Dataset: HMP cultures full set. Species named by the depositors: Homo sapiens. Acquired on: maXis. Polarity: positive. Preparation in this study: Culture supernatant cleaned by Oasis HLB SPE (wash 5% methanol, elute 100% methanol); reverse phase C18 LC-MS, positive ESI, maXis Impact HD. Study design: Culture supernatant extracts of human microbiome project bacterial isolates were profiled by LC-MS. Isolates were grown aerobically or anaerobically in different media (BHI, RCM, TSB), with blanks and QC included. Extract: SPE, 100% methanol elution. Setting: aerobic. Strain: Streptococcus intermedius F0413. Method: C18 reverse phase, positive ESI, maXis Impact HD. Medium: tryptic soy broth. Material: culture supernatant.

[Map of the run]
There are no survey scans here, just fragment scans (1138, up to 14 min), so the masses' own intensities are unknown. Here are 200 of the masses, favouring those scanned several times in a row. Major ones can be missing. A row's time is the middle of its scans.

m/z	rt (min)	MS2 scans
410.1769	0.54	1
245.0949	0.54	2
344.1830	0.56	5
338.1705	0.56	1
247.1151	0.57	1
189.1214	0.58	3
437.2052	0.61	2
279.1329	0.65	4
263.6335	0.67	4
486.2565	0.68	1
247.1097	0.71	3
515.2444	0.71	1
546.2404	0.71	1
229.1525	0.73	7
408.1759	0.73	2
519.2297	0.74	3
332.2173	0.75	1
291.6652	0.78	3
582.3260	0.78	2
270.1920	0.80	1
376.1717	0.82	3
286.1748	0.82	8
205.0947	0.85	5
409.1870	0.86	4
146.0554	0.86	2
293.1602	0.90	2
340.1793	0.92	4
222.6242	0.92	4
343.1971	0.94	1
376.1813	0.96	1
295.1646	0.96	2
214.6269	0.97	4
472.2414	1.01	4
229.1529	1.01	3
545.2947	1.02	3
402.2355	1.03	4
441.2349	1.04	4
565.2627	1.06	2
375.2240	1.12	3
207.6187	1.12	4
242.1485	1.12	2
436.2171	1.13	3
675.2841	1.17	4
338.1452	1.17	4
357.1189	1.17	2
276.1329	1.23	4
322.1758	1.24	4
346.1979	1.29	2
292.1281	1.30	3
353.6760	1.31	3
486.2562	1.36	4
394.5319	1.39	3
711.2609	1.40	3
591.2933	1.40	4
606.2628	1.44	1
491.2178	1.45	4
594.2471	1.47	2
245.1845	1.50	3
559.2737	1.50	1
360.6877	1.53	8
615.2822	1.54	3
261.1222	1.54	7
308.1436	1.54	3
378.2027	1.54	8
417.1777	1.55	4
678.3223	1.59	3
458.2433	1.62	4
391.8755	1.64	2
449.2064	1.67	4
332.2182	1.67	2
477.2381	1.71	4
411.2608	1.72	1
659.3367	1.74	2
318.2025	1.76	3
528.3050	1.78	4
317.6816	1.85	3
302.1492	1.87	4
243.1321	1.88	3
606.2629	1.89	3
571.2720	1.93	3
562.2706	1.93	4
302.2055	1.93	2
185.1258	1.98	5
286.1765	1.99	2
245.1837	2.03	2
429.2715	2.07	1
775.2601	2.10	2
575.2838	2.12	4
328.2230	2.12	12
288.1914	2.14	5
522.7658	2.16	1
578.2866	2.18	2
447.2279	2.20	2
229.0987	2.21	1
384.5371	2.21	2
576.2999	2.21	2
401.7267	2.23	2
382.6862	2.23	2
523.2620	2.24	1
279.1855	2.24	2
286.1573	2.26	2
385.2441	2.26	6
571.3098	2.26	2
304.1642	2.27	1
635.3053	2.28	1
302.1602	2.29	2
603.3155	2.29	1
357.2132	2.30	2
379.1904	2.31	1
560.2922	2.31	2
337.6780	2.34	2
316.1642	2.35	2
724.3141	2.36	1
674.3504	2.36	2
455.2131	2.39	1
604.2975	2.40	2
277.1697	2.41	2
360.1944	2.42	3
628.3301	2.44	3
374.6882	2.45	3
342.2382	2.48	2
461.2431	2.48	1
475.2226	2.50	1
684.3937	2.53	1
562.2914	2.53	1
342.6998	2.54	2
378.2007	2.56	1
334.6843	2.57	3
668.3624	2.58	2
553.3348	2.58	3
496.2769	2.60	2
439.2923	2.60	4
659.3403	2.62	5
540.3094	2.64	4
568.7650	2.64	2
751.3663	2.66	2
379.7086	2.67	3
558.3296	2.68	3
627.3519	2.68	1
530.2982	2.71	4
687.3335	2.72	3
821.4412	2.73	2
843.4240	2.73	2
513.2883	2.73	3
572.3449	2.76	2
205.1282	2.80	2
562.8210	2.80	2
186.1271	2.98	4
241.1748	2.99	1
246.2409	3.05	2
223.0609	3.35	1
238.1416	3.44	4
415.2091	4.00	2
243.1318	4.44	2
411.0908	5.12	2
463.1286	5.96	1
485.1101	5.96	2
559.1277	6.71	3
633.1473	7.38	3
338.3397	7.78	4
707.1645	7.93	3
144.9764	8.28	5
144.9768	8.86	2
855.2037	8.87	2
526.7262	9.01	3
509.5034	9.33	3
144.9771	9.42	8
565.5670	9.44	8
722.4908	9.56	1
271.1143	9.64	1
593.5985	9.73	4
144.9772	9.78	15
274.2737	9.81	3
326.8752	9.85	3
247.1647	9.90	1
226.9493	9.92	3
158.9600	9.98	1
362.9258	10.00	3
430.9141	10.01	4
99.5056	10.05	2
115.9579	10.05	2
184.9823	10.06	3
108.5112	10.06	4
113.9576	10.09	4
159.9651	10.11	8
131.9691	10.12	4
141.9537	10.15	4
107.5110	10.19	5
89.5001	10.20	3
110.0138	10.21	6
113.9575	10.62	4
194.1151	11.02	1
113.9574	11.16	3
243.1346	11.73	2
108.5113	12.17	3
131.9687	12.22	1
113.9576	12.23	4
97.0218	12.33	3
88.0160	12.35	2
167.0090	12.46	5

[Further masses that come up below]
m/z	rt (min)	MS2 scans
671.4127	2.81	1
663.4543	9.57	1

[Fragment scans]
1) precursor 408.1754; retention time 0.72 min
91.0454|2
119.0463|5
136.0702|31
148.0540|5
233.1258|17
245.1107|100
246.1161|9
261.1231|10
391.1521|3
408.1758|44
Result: Likely Tyr-Pro-Glu, NC(Cc1ccc(O)cc1)C(=O)N1CCCC1C(=O)NC(CCC(=O)O)C(=O)O or a close isomer (C19H25N3O7, [M+H]+).
Assigned peaks:
408.1758 C19H26N3O7+ precursor
261.1231 C14H17N2O3+
245.1107 C10H17N2O5+
136.0702 C3H10N3O3+

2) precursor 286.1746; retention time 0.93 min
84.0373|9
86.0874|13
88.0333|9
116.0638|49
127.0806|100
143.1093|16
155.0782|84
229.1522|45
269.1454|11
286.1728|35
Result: Likely formula C13H23N3O4 ([M+H]+, ion C13H24N3O4+). Much of the strong signal is not assigned to this ion.

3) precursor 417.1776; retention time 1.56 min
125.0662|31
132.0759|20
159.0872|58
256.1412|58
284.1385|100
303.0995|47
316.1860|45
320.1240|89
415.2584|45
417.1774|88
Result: Likely O=C(O)CC(NC(=O)C(Cc1c[nH]c2ccccc12)NC(=O)C1CCCN1)C(=O)O or a close isomer (C20H24N4O6, [M+H]+).
Assigned peaks:
417.1774 C20H25N4O6+ precursor
320.1240 C15H18N3O5+ (loss of C5H7NO)
316.1860 C17H24N4O2+•
303.0995 C18H13N3O2+•
284.1385 C16H18N3O2+
256.1412 C12H20N2O4+•
159.0872 C5H11N4O2+
132.0759 C4H10N3O2+

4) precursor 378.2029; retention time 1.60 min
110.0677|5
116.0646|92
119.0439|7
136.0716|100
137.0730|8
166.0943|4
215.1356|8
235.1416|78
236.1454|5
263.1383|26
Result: Likely formula C19H27N3O5 ([M+H]+, ion C19H28N3O5+).
Assigned peaks:
263.1383 C14H19N2O3+
235.1416 C13H19N2O2+
136.0716 C3H10N3O3+
119.0439 C3H7N2O3+
Structure candidates for C19H27N3O5 [M+H]+, most likely first:
Tyr-Val-Pro, CC(C)C(NC(=O)C(N)Cc1ccc(O)cc1)C(=O)N1CCCC1C(=O)O 0.14
Val-Tyr-Pro, CC(C)C(N)C(=O)NC(Cc1ccc(O)cc1)C(=O)N1CCCC1C(=O)O 0.07
something else 0.79

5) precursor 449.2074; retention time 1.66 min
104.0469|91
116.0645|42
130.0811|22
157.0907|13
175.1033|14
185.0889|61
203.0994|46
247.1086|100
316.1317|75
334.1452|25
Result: Tentatively CSCCC(NC(=O)C(NC(=O)C(N)C(C)O)C(C)O)C(=O)N1CCCC1C(=O)O or a related isomer (C18H32N4O7S, [M+H]+). Class: Carboxylic acids and derivatives.
Assigned peaks:
316.1317 C13H22N3O4S+
247.1086 C10H19N2O3S+

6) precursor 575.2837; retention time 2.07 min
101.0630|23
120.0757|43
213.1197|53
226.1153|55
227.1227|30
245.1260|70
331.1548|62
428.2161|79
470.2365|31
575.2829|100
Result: Tentatively NC(=O)CCC(NC(=O)C1CCCN1C(=O)C1CCCN1C(=O)C(N)Cc1ccccc1)C(=O)NC(CO)C(=O)O or a related isomer (C27H38N6O8, [M+H]+). Class: Polypeptides. This scan alone may not settle the call.
Assigned peaks:
575.2829 C27H39N6O8+ precursor
470.2365 C24H32N5O5+
428.2161 C23H30N3O5+
213.1197 C5H17N4O5+
120.0757 C3H10N3O2+

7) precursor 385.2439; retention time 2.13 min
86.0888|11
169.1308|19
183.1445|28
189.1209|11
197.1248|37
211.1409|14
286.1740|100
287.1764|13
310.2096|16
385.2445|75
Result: Likely formula C18H32N4O5 ([M+H]+, ion C18H33N4O5+).
Assigned peaks:
385.2445 C18H33N4O5+ precursor
310.2096 C16H28N3O3+ (loss of C2H5NO2)
286.1740 C13H24N3O4+ (loss of C5H9NO)
211.1409 C6H19N4O4+
197.1248 C5H17N4O4+
Structure candidates for C18H32N4O5 [M+H]+, most likely first:
CC(C)CC(NC(=O)C1CCCN1C(=O)C(N)C(C)C)C(=O)NCC(=O)O (in silico) 0.07
CCC(C)C(NC(=O)C1CCCN1C(=O)C(N)C(C)C)C(=O)NCC(=O)O (in silico) 0.04
something else 0.89

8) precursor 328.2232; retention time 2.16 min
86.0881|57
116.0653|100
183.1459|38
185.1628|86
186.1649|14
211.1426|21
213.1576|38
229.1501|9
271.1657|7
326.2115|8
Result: Likely formula C16H29N3O4 ([M+H]+, ion C16H30N3O4+).

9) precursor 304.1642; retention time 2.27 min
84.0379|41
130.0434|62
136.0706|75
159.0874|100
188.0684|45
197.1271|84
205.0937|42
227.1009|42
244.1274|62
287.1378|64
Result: Tentatively Val-trp, CC(C)C(N)C(=O)NC(Cc1c[nH]c2ccccc12)C(=O)O or a related isomer (C16H21N3O3, [M+H]+).
Assigned peaks:
287.1378 C16H19N2O3+ (loss of NH3)
197.1271 C10H17N2O2+
136.0706 C3H10N3O3+
Structure candidates for C16H21N3O3 [M+H]+, most likely first:
Val-trp, CC(C)C(N)C(=O)NC(Cc1c[nH]c2ccccc12)C(=O)O 0.21
tryptophylvaline, CC(C)C(NC(=O)C(N)Cc1c[nH]c2ccccc12)C(=O)O 0.13
2-(2-aminopentanoylamino)-3-(1H-indol-3-yl)propanoic acid, CCCC(N)C(=O)NC(Cc1c[nH]c2ccccc12)C(=O)O 0.06
something else 0.60

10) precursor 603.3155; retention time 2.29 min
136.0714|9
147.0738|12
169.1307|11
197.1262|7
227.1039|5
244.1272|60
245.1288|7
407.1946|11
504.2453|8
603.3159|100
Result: Likely CC(C)C(N)C(=O)N1CCCC1C(=O)NC(Cc1ccc(O)cc1)C(=O)N1CCCC1C(=O)NC(CCC(N)=O)C(=O)O or a close isomer (C29H42N6O8, [M+H]+).
Assigned peaks:
603.3159 C29H43N6O8+ precursor
504.2453 C24H34N5O7+ (loss of C5H9NO)
407.1946 C24H27N2O4+
227.1039 C11H11N6+
197.1262 C8H15N5O+•
136.0714 C3H10N3O3+

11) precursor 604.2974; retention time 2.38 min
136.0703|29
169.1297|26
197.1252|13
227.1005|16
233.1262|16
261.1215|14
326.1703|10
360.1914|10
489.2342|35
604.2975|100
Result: Likely beta-casochemotide-1, CC(C)C(NC(=O)C1CCCN1C(=O)C(N)Cc1ccc(O)cc1)C(=O)NC(CCC(=O)O)C(=O)N1CCCC1C(=O)O or a close isomer (C29H41N5O9, [M+H]+). Class: Polypeptides.
Assigned peaks:
604.2975 C29H42N5O9+ precursor
489.2342 C24H33N4O7+
360.1914 C19H26N3O4+
326.1703 C15H24N3O5+
261.1215 C14H17N2O3+
197.1252 C5H17N4O4+
136.0703 C3H10N3O3+

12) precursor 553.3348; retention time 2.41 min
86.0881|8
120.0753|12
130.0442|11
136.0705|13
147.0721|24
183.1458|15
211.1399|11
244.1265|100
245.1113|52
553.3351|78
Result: Tentatively CC(C)CC(N)C(=O)N1CCCC1C(=O)NC(C(=O)N1CCCC1C(=O)NC(CCC(N)=O)C(=O)O)C(C)C or a related isomer (C26H44N6O7, [M+H]+).
Assigned peaks:
553.3351 C26H45N6O7+ precursor
244.1265 C8H16N6O3+•
211.1399 C6H19N4O4+
136.0705 C3H10N3O3+

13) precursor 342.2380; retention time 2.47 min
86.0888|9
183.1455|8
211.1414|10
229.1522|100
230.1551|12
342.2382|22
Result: diprotin A, CCC(C)C(N)C(=O)N1CCCC1C(=O)NC(C(=O)O)C(C)CC or a close isomer (C17H31N3O4, [M+H]+).
Assigned peaks:
342.2382 C17H32N3O4+ precursor
229.1522 C11H21N2O3+
Structure candidates for C17H31N3O4 [M+H]+, most likely first:
diprotin A, CCC(C)C(N)C(=O)N1CCCC1C(=O)NC(C(=O)O)C(C)CC 0.40
Ile-Pro-Leu, CCC(C)C(N)C(=O)N1CCCC1C(=O)NC(CC(C)C)C(=O)O 0.06
Leu-Pro-Ile, CCC(C)C(NC(=O)C1CCCN1C(=O)C(N)CC(C)C)C(=O)O 0.05
something else 0.49

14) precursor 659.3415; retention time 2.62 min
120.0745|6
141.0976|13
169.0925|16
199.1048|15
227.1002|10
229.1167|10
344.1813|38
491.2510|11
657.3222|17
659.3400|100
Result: Likely formula C32H46N6O9 ([M+H]+, ion C32H47N6O9+).
Assigned peaks:
659.3400 C32H47N6O9+ precursor
344.1813 C15H26N3O6+
229.1167 C10H17N2O4+
199.1048 C7H13N5O2+•
Structure candidates for C32H46N6O9 [M+H]+, most likely first:
CC(N)C(=O)N1CCCC1C(=O)NC(Cc1ccccc1)C(=O)N1CCCC1C(=O)NC(CCC(=O)O)C(=O)NC(C(=O)O)C(C)C (in silico) 0.13
something else 0.87

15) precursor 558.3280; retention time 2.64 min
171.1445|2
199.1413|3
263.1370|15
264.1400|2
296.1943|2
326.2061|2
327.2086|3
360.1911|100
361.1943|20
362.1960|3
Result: Likely CC(C)C(N)C(=O)NC(C(=O)N1CCCC1C(=O)N1CCCC1C(=O)NC(Cc1ccccc1)C(=O)O)C(C)C or a close isomer (C29H43N5O6, [M+H]+).
Assigned peaks:
360.1911 C19H26N3O4+

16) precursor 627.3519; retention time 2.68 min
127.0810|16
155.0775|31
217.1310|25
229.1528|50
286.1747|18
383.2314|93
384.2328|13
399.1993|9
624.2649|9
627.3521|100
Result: Tentatively Isoleucine, L-prolyl-phenylalanyl-prolylglycyl-prolyl-, CCC(C)C(NC(=O)C1CCCN1C(=O)CNC(=O)C1CCCN1C(=O)C(Cc1ccccc1)NC(=O)C1CCCN1)C(=O)O or a related isomer (C32H46N6O7, [M+H]+).
Assigned peaks:
627.3521 C32H47N6O7+ precursor
383.2314 C23H31N2O3+
286.1747 C13H24N3O4+

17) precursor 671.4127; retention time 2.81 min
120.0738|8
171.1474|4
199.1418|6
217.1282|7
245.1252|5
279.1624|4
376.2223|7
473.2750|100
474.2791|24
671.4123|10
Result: Tentatively CC(C)CC(NC(=O)C(Cc1ccccc1)NC(=O)C1CCCN1C(=O)C1CCCN1C(=O)C(NC(=O)C(N)C(C)C)C(C)C)C(=O)O or a related isomer (C35H54N6O7, [M+H]+). Class: Polypeptides.
Assigned peaks:
671.4123 C35H55N6O7+ precursor
473.2750 C25H37N4O5+
376.2223 C20H30N3O4+
217.1282 C8H17N4O3+

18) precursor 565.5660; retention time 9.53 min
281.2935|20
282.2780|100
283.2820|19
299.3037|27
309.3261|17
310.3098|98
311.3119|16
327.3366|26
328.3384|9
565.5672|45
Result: Likely N-[2-(hexadecanoylamino)ethyl]octadecanamide, CCCCCCCCCCCCCCCCCC(=O)NCCNC(=O)CCCCCCCCCCCCCCC or a close isomer (C36H72N2O2, [M+H]+). Class: Fatty Acyls.
Assigned peaks:
565.5672 C36H73N2O2+ precursor
327.3366 C20H43N2O+
310.3098 C20H40NO+
309.3261 C20H41N2+
299.3037 C18H39N2O+
282.2780 C18H36NO+
281.2935 C18H37N2+

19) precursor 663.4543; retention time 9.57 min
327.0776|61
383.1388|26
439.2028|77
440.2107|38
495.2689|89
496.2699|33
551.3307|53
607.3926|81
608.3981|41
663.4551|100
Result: [M+H]+ of C42H63O4P, probably Tris(2,4-di-tert-butylphenyl)phosphate, CC(C)(C)c1ccc(OP(=O)(Oc2ccc(C(C)(C)C)cc2C(C)(C)C)Oc2ccc(C(C)(C)C)cc2C(C)(C)C)c(C(C)(C)C)c1.
Assigned peaks:
663.4551 C42H64O4P+ precursor
608.3981 C38H57O4P+•
607.3926 C38H56O4P+ (loss of C4H8)
551.3307 C34H48O4P+
440.2107 C26H33O4P+•
439.2028 C26H32O4P+
383.1388 C22H24O4P+
Structure candidates for C42H63O4P [M+H]+, most likely first:
Tris(2,4-di-tert-butylphenyl)phosphate, CC(C)(C)c1ccc(OP(=O)(Oc2ccc(C(C)(C)C)cc2C(C)(C)C)Oc2ccc(C(C)(C)C)cc2C(C)(C)C)c(C(C)(C)C)c1 0.72
something else 0.28

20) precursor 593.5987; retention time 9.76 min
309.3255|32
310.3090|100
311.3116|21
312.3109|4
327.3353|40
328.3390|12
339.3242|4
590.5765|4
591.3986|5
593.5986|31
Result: Likely CCCCCCCCCCCCCCCCCC(=O)NCCNC(=O)CCCCCCCCCCCCCCCCC or a close isomer (C38H76N2O2, [M+H]+).
Assigned peaks:
593.5986 C38H77N2O2+ precursor
339.3242 C22H43O2+
327.3353 C20H43N2O+
310.3090 C20H40NO+
309.3255 C20H41N2+

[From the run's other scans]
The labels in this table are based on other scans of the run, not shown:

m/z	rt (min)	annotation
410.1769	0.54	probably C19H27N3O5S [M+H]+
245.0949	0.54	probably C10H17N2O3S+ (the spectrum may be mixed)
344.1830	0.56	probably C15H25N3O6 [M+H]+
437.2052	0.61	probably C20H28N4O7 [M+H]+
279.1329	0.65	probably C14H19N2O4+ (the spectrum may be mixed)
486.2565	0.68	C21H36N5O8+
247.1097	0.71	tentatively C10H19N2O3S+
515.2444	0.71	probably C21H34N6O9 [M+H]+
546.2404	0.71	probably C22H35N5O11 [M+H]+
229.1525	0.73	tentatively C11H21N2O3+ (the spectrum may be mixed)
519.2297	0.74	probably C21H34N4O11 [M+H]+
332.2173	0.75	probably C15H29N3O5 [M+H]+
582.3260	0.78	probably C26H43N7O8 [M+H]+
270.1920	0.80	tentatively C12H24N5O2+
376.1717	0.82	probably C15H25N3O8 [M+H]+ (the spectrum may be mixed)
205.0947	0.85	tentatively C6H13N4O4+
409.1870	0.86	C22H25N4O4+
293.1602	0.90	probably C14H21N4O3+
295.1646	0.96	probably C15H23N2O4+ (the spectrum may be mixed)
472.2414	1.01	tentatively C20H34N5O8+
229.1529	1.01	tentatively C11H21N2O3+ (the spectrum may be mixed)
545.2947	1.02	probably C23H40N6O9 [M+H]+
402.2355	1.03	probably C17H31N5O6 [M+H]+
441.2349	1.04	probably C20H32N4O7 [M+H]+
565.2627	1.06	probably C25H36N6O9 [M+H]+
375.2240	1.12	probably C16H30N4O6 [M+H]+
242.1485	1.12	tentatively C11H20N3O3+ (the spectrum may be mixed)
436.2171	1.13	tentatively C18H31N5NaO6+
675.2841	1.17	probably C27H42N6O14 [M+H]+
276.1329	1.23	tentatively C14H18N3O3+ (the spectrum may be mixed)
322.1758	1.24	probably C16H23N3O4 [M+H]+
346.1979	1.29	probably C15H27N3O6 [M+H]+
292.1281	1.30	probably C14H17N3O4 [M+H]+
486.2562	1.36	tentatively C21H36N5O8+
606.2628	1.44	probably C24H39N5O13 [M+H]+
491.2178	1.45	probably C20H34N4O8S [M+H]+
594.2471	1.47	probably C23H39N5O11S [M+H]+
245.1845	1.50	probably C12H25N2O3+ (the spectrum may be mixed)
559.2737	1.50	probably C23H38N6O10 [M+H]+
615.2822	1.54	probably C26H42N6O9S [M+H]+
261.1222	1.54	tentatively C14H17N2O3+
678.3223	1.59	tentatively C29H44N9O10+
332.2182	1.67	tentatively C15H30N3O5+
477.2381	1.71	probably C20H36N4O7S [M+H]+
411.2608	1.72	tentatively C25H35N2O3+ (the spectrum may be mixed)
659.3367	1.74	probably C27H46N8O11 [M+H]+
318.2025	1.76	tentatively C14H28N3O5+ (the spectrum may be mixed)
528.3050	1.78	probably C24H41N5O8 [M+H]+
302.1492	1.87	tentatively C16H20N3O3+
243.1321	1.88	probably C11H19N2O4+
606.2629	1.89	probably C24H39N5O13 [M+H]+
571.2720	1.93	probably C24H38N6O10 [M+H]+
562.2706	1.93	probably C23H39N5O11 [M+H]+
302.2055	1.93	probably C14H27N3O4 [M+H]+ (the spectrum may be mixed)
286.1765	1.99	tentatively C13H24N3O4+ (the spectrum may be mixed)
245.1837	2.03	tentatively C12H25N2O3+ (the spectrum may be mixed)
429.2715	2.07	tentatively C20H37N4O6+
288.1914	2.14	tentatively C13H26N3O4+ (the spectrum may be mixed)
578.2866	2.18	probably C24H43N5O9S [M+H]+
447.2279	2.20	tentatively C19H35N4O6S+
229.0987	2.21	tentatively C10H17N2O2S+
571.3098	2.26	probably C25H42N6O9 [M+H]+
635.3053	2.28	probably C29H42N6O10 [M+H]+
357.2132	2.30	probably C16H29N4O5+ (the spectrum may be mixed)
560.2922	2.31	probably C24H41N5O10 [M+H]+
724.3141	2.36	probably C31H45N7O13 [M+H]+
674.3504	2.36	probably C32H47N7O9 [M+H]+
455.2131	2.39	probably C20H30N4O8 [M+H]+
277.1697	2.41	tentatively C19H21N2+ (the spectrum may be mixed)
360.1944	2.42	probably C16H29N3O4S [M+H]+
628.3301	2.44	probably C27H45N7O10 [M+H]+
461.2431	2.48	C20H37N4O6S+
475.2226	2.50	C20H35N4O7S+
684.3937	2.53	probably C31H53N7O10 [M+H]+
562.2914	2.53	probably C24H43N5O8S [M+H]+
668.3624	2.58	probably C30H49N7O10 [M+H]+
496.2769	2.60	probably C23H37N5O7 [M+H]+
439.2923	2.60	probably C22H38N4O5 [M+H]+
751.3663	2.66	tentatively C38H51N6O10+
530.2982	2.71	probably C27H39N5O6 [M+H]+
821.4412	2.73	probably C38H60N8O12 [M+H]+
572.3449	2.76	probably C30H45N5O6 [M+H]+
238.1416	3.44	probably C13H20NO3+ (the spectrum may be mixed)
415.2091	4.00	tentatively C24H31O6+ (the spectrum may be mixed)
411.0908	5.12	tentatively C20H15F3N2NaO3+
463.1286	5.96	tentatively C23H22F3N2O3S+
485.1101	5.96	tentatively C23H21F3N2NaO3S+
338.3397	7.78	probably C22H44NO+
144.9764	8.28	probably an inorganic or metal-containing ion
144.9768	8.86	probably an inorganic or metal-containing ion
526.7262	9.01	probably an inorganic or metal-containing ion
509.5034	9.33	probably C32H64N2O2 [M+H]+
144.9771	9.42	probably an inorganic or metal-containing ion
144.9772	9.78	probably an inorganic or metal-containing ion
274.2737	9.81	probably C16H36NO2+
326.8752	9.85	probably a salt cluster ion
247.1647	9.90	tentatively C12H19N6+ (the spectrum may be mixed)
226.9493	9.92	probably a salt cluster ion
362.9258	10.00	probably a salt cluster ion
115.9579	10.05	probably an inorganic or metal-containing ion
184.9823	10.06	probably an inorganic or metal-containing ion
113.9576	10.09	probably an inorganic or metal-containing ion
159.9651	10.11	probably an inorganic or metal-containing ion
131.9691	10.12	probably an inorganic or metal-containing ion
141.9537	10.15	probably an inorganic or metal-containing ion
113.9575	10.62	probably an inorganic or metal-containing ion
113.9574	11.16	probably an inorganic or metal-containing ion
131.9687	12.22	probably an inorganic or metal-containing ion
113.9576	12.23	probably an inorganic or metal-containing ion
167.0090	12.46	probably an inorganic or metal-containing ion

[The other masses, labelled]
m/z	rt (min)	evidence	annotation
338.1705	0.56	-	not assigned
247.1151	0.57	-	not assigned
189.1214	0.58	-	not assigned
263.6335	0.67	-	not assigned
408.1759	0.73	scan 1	likely Tyr-Pro-Glu or an isomer, C19H25N3O7 [M+H]+
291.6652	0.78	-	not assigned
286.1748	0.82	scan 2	probably C13H23N3O4 [M+H]+ (the spectrum may be mixed)
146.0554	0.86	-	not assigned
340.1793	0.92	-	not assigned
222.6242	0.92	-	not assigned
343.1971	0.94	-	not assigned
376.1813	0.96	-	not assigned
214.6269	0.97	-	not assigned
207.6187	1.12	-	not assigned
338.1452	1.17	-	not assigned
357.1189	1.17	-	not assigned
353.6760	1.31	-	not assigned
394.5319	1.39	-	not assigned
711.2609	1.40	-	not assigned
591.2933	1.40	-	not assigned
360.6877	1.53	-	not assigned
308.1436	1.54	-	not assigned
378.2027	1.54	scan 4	probably C19H27N3O5 [M+H]+
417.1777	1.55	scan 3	likely O=C(O)CC(NC(=O)C(Cc1c[nH]c2ccccc12)NC(=O)C1CCCN1)C(=O)O or an isomer, C20H24N4O6 [M+H]+
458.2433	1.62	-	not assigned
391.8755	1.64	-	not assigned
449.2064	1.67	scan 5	tentatively CSCCC(NC(=O)C(NC(=O)C(N)C(C)O)C(C)O)C(=O)N1CCCC1C(=O)O or an isomer, C18H32N4O7S [M+H]+
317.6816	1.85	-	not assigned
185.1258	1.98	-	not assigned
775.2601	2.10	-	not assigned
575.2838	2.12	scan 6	tentatively NC(=O)CCC(NC(=O)C1CCCN1C(=O)C1CCCN1C(=O)C(N)Cc1ccccc1)C(=O)NC(CO)C(=O)O or an isomer, C27H38N6O8 [M+H]+
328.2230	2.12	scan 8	probably C16H29N3O4 [M+H]+
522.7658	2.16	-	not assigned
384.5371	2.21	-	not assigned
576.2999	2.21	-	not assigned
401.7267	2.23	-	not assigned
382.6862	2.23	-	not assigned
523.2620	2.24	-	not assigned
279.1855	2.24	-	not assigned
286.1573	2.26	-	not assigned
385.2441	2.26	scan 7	probably C18H32N4O5 [M+H]+
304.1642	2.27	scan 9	tentatively Val-trp or an isomer, C16H21N3O3 [M+H]+
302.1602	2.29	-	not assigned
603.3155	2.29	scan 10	likely CC(C)C(N)C(=O)N1CCCC1C(=O)NC(Cc1ccc(O)cc1)C(=O)N1CCCC1C(=O)NC(CCC(N)=O)C(=O)O or an isomer, C29H42N6O8 [M+H]+
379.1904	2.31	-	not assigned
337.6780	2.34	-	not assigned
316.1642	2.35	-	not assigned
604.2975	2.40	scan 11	likely beta-casochemotide-1 or an isomer, C29H41N5O9 [M+H]+
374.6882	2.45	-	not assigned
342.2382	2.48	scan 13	diprotin A or an isomer, C17H31N3O4 [M+H]+
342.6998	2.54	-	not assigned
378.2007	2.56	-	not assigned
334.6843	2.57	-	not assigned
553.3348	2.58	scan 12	tentatively CC(C)CC(N)C(=O)N1CCCC1C(=O)NC(C(=O)N1CCCC1C(=O)NC(CCC(N)=O)C(=O)O)C(C)C or an isomer, C26H44N6O7 [M+H]+
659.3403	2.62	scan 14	probably C32H46N6O9 [M+H]+
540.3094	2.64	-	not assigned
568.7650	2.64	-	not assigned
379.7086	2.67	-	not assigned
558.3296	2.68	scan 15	likely CC(C)C(N)C(=O)NC(C(=O)N1CCCC1C(=O)N1CCCC1C(=O)NC(Cc1ccccc1)C(=O)O)C(C)C or an isomer, C29H43N5O6 [M+H]+
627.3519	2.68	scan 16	tentatively Isoleucine, L-prolyl-phenylalanyl-prolylglycyl-prolyl- or an isomer, C32H46N6O7 [M+H]+
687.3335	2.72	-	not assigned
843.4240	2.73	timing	probably [M+Na]+ of the molecule that gives 821.4412 (C38H60N8O12)
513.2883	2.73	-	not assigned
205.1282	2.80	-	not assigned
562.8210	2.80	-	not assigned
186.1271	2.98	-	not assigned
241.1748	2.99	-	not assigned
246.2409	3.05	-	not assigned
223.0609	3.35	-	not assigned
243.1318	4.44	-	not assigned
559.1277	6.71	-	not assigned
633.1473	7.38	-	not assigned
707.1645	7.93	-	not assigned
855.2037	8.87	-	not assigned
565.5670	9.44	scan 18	likely N-[2-(hexadecanoylamino)ethyl]octadecanamide or an isomer, C36H72N2O2 [M+H]+, usually a lab contaminant
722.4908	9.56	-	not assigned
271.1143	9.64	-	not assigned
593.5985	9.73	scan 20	likely CCCCCCCCCCCCCCCCCC(=O)NCCNC(=O)CCCCCCCCCCCCCCCCC or an isomer, C38H76N2O2 [M+H]+, usually a lab contaminant
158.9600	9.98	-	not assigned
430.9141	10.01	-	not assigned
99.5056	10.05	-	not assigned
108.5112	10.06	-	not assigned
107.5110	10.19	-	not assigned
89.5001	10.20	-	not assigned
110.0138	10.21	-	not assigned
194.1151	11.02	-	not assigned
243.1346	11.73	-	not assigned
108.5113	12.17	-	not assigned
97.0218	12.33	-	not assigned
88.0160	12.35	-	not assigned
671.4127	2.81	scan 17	tentatively CC(C)CC(NC(=O)C(Cc1ccccc1)NC(=O)C1CCCN1C(=O)C1CCCN1C(=O)C(NC(=O)C(N)C(C)C)C(C)C)C(=O)O or an isomer, C35H54N6O7 [M+H]+
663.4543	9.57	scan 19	likely Tris(2,4-di-tert-butylphenyl)phosphate, C42H63O4P [M+H]+, usually a lab contaminant

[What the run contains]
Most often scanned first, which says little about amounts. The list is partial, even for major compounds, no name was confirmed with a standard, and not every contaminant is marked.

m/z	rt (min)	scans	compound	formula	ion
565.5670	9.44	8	likely N-[2-(hexadecanoylamino)ethyl]octadecanamide or an isomer, usually a lab contaminant	C36H72N2O2	[M+H]+
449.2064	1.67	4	tentatively CSCCC(NC(=O)C(NC(=O)C(N)C(C)O)C(C)O)C(=O)N1CCCC1C(=O)O or an isomer	C18H32N4O7S	[M+H]+
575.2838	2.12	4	tentatively NC(=O)CCC(NC(=O)C1CCCN1C(=O)C1CCCN1C(=O)C(N)Cc1ccccc1)C(=O)NC(CO)C(=O)O or an isomer	C27H38N6O8	[M+H]+
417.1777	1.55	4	likely O=C(O)CC(NC(=O)C(Cc1c[nH]c2ccccc12)NC(=O)C1CCCN1)C(=O)O or an isomer	C20H24N4O6	[M+H]+
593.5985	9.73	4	likely CCCCCCCCCCCCCCCCCC(=O)NCCNC(=O)CCCCCCCCCCCCCCCCC or an isomer, usually a lab contaminant	C38H76N2O2	[M+H]+
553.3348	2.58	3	tentatively CC(C)CC(N)C(=O)N1CCCC1C(=O)NC(C(=O)N1CCCC1C(=O)NC(CCC(N)=O)C(=O)O)C(C)C or an isomer	C26H44N6O7	[M+H]+
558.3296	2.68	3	likely CC(C)C(N)C(=O)NC(C(=O)N1CCCC1C(=O)N1CCCC1C(=O)NC(Cc1ccccc1)C(=O)O)C(C)C or an isomer	C29H43N5O6	[M+H]+
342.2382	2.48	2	diprotin A or an isomer	C17H31N3O4	[M+H]+
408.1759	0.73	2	likely Tyr-Pro-Glu or an isomer	C19H25N3O7	[M+H]+
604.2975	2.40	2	likely beta-casochemotide-1 or an isomer	C29H41N5O9	[M+H]+
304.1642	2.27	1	tentatively Val-trp or an isomer	C16H21N3O3	[M+H]+
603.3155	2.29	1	likely CC(C)C(N)C(=O)N1CCCC1C(=O)NC(Cc1ccc(O)cc1)C(=O)N1CCCC1C(=O)NC(CCC(N)=O)C(=O)O or an isomer	C29H42N6O8	[M+H]+
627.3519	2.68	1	tentatively Isoleucine, L-prolyl-phenylalanyl-prolylglycyl-prolyl- or an isomer	C32H46N6O7	[M+H]+
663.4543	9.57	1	likely Tris(2,4-di-tert-butylphenyl)phosphate, usually a lab contaminant	C42H63O4P	[M+H]+
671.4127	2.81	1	tentatively CC(C)CC(NC(=O)C(Cc1ccccc1)NC(=O)C1CCCN1C(=O)C1CCCN1C(=O)C(NC(=O)C(N)C(C)C)C(C)C)C(=O)O or an isomer	C35H54N6O7	[M+H]+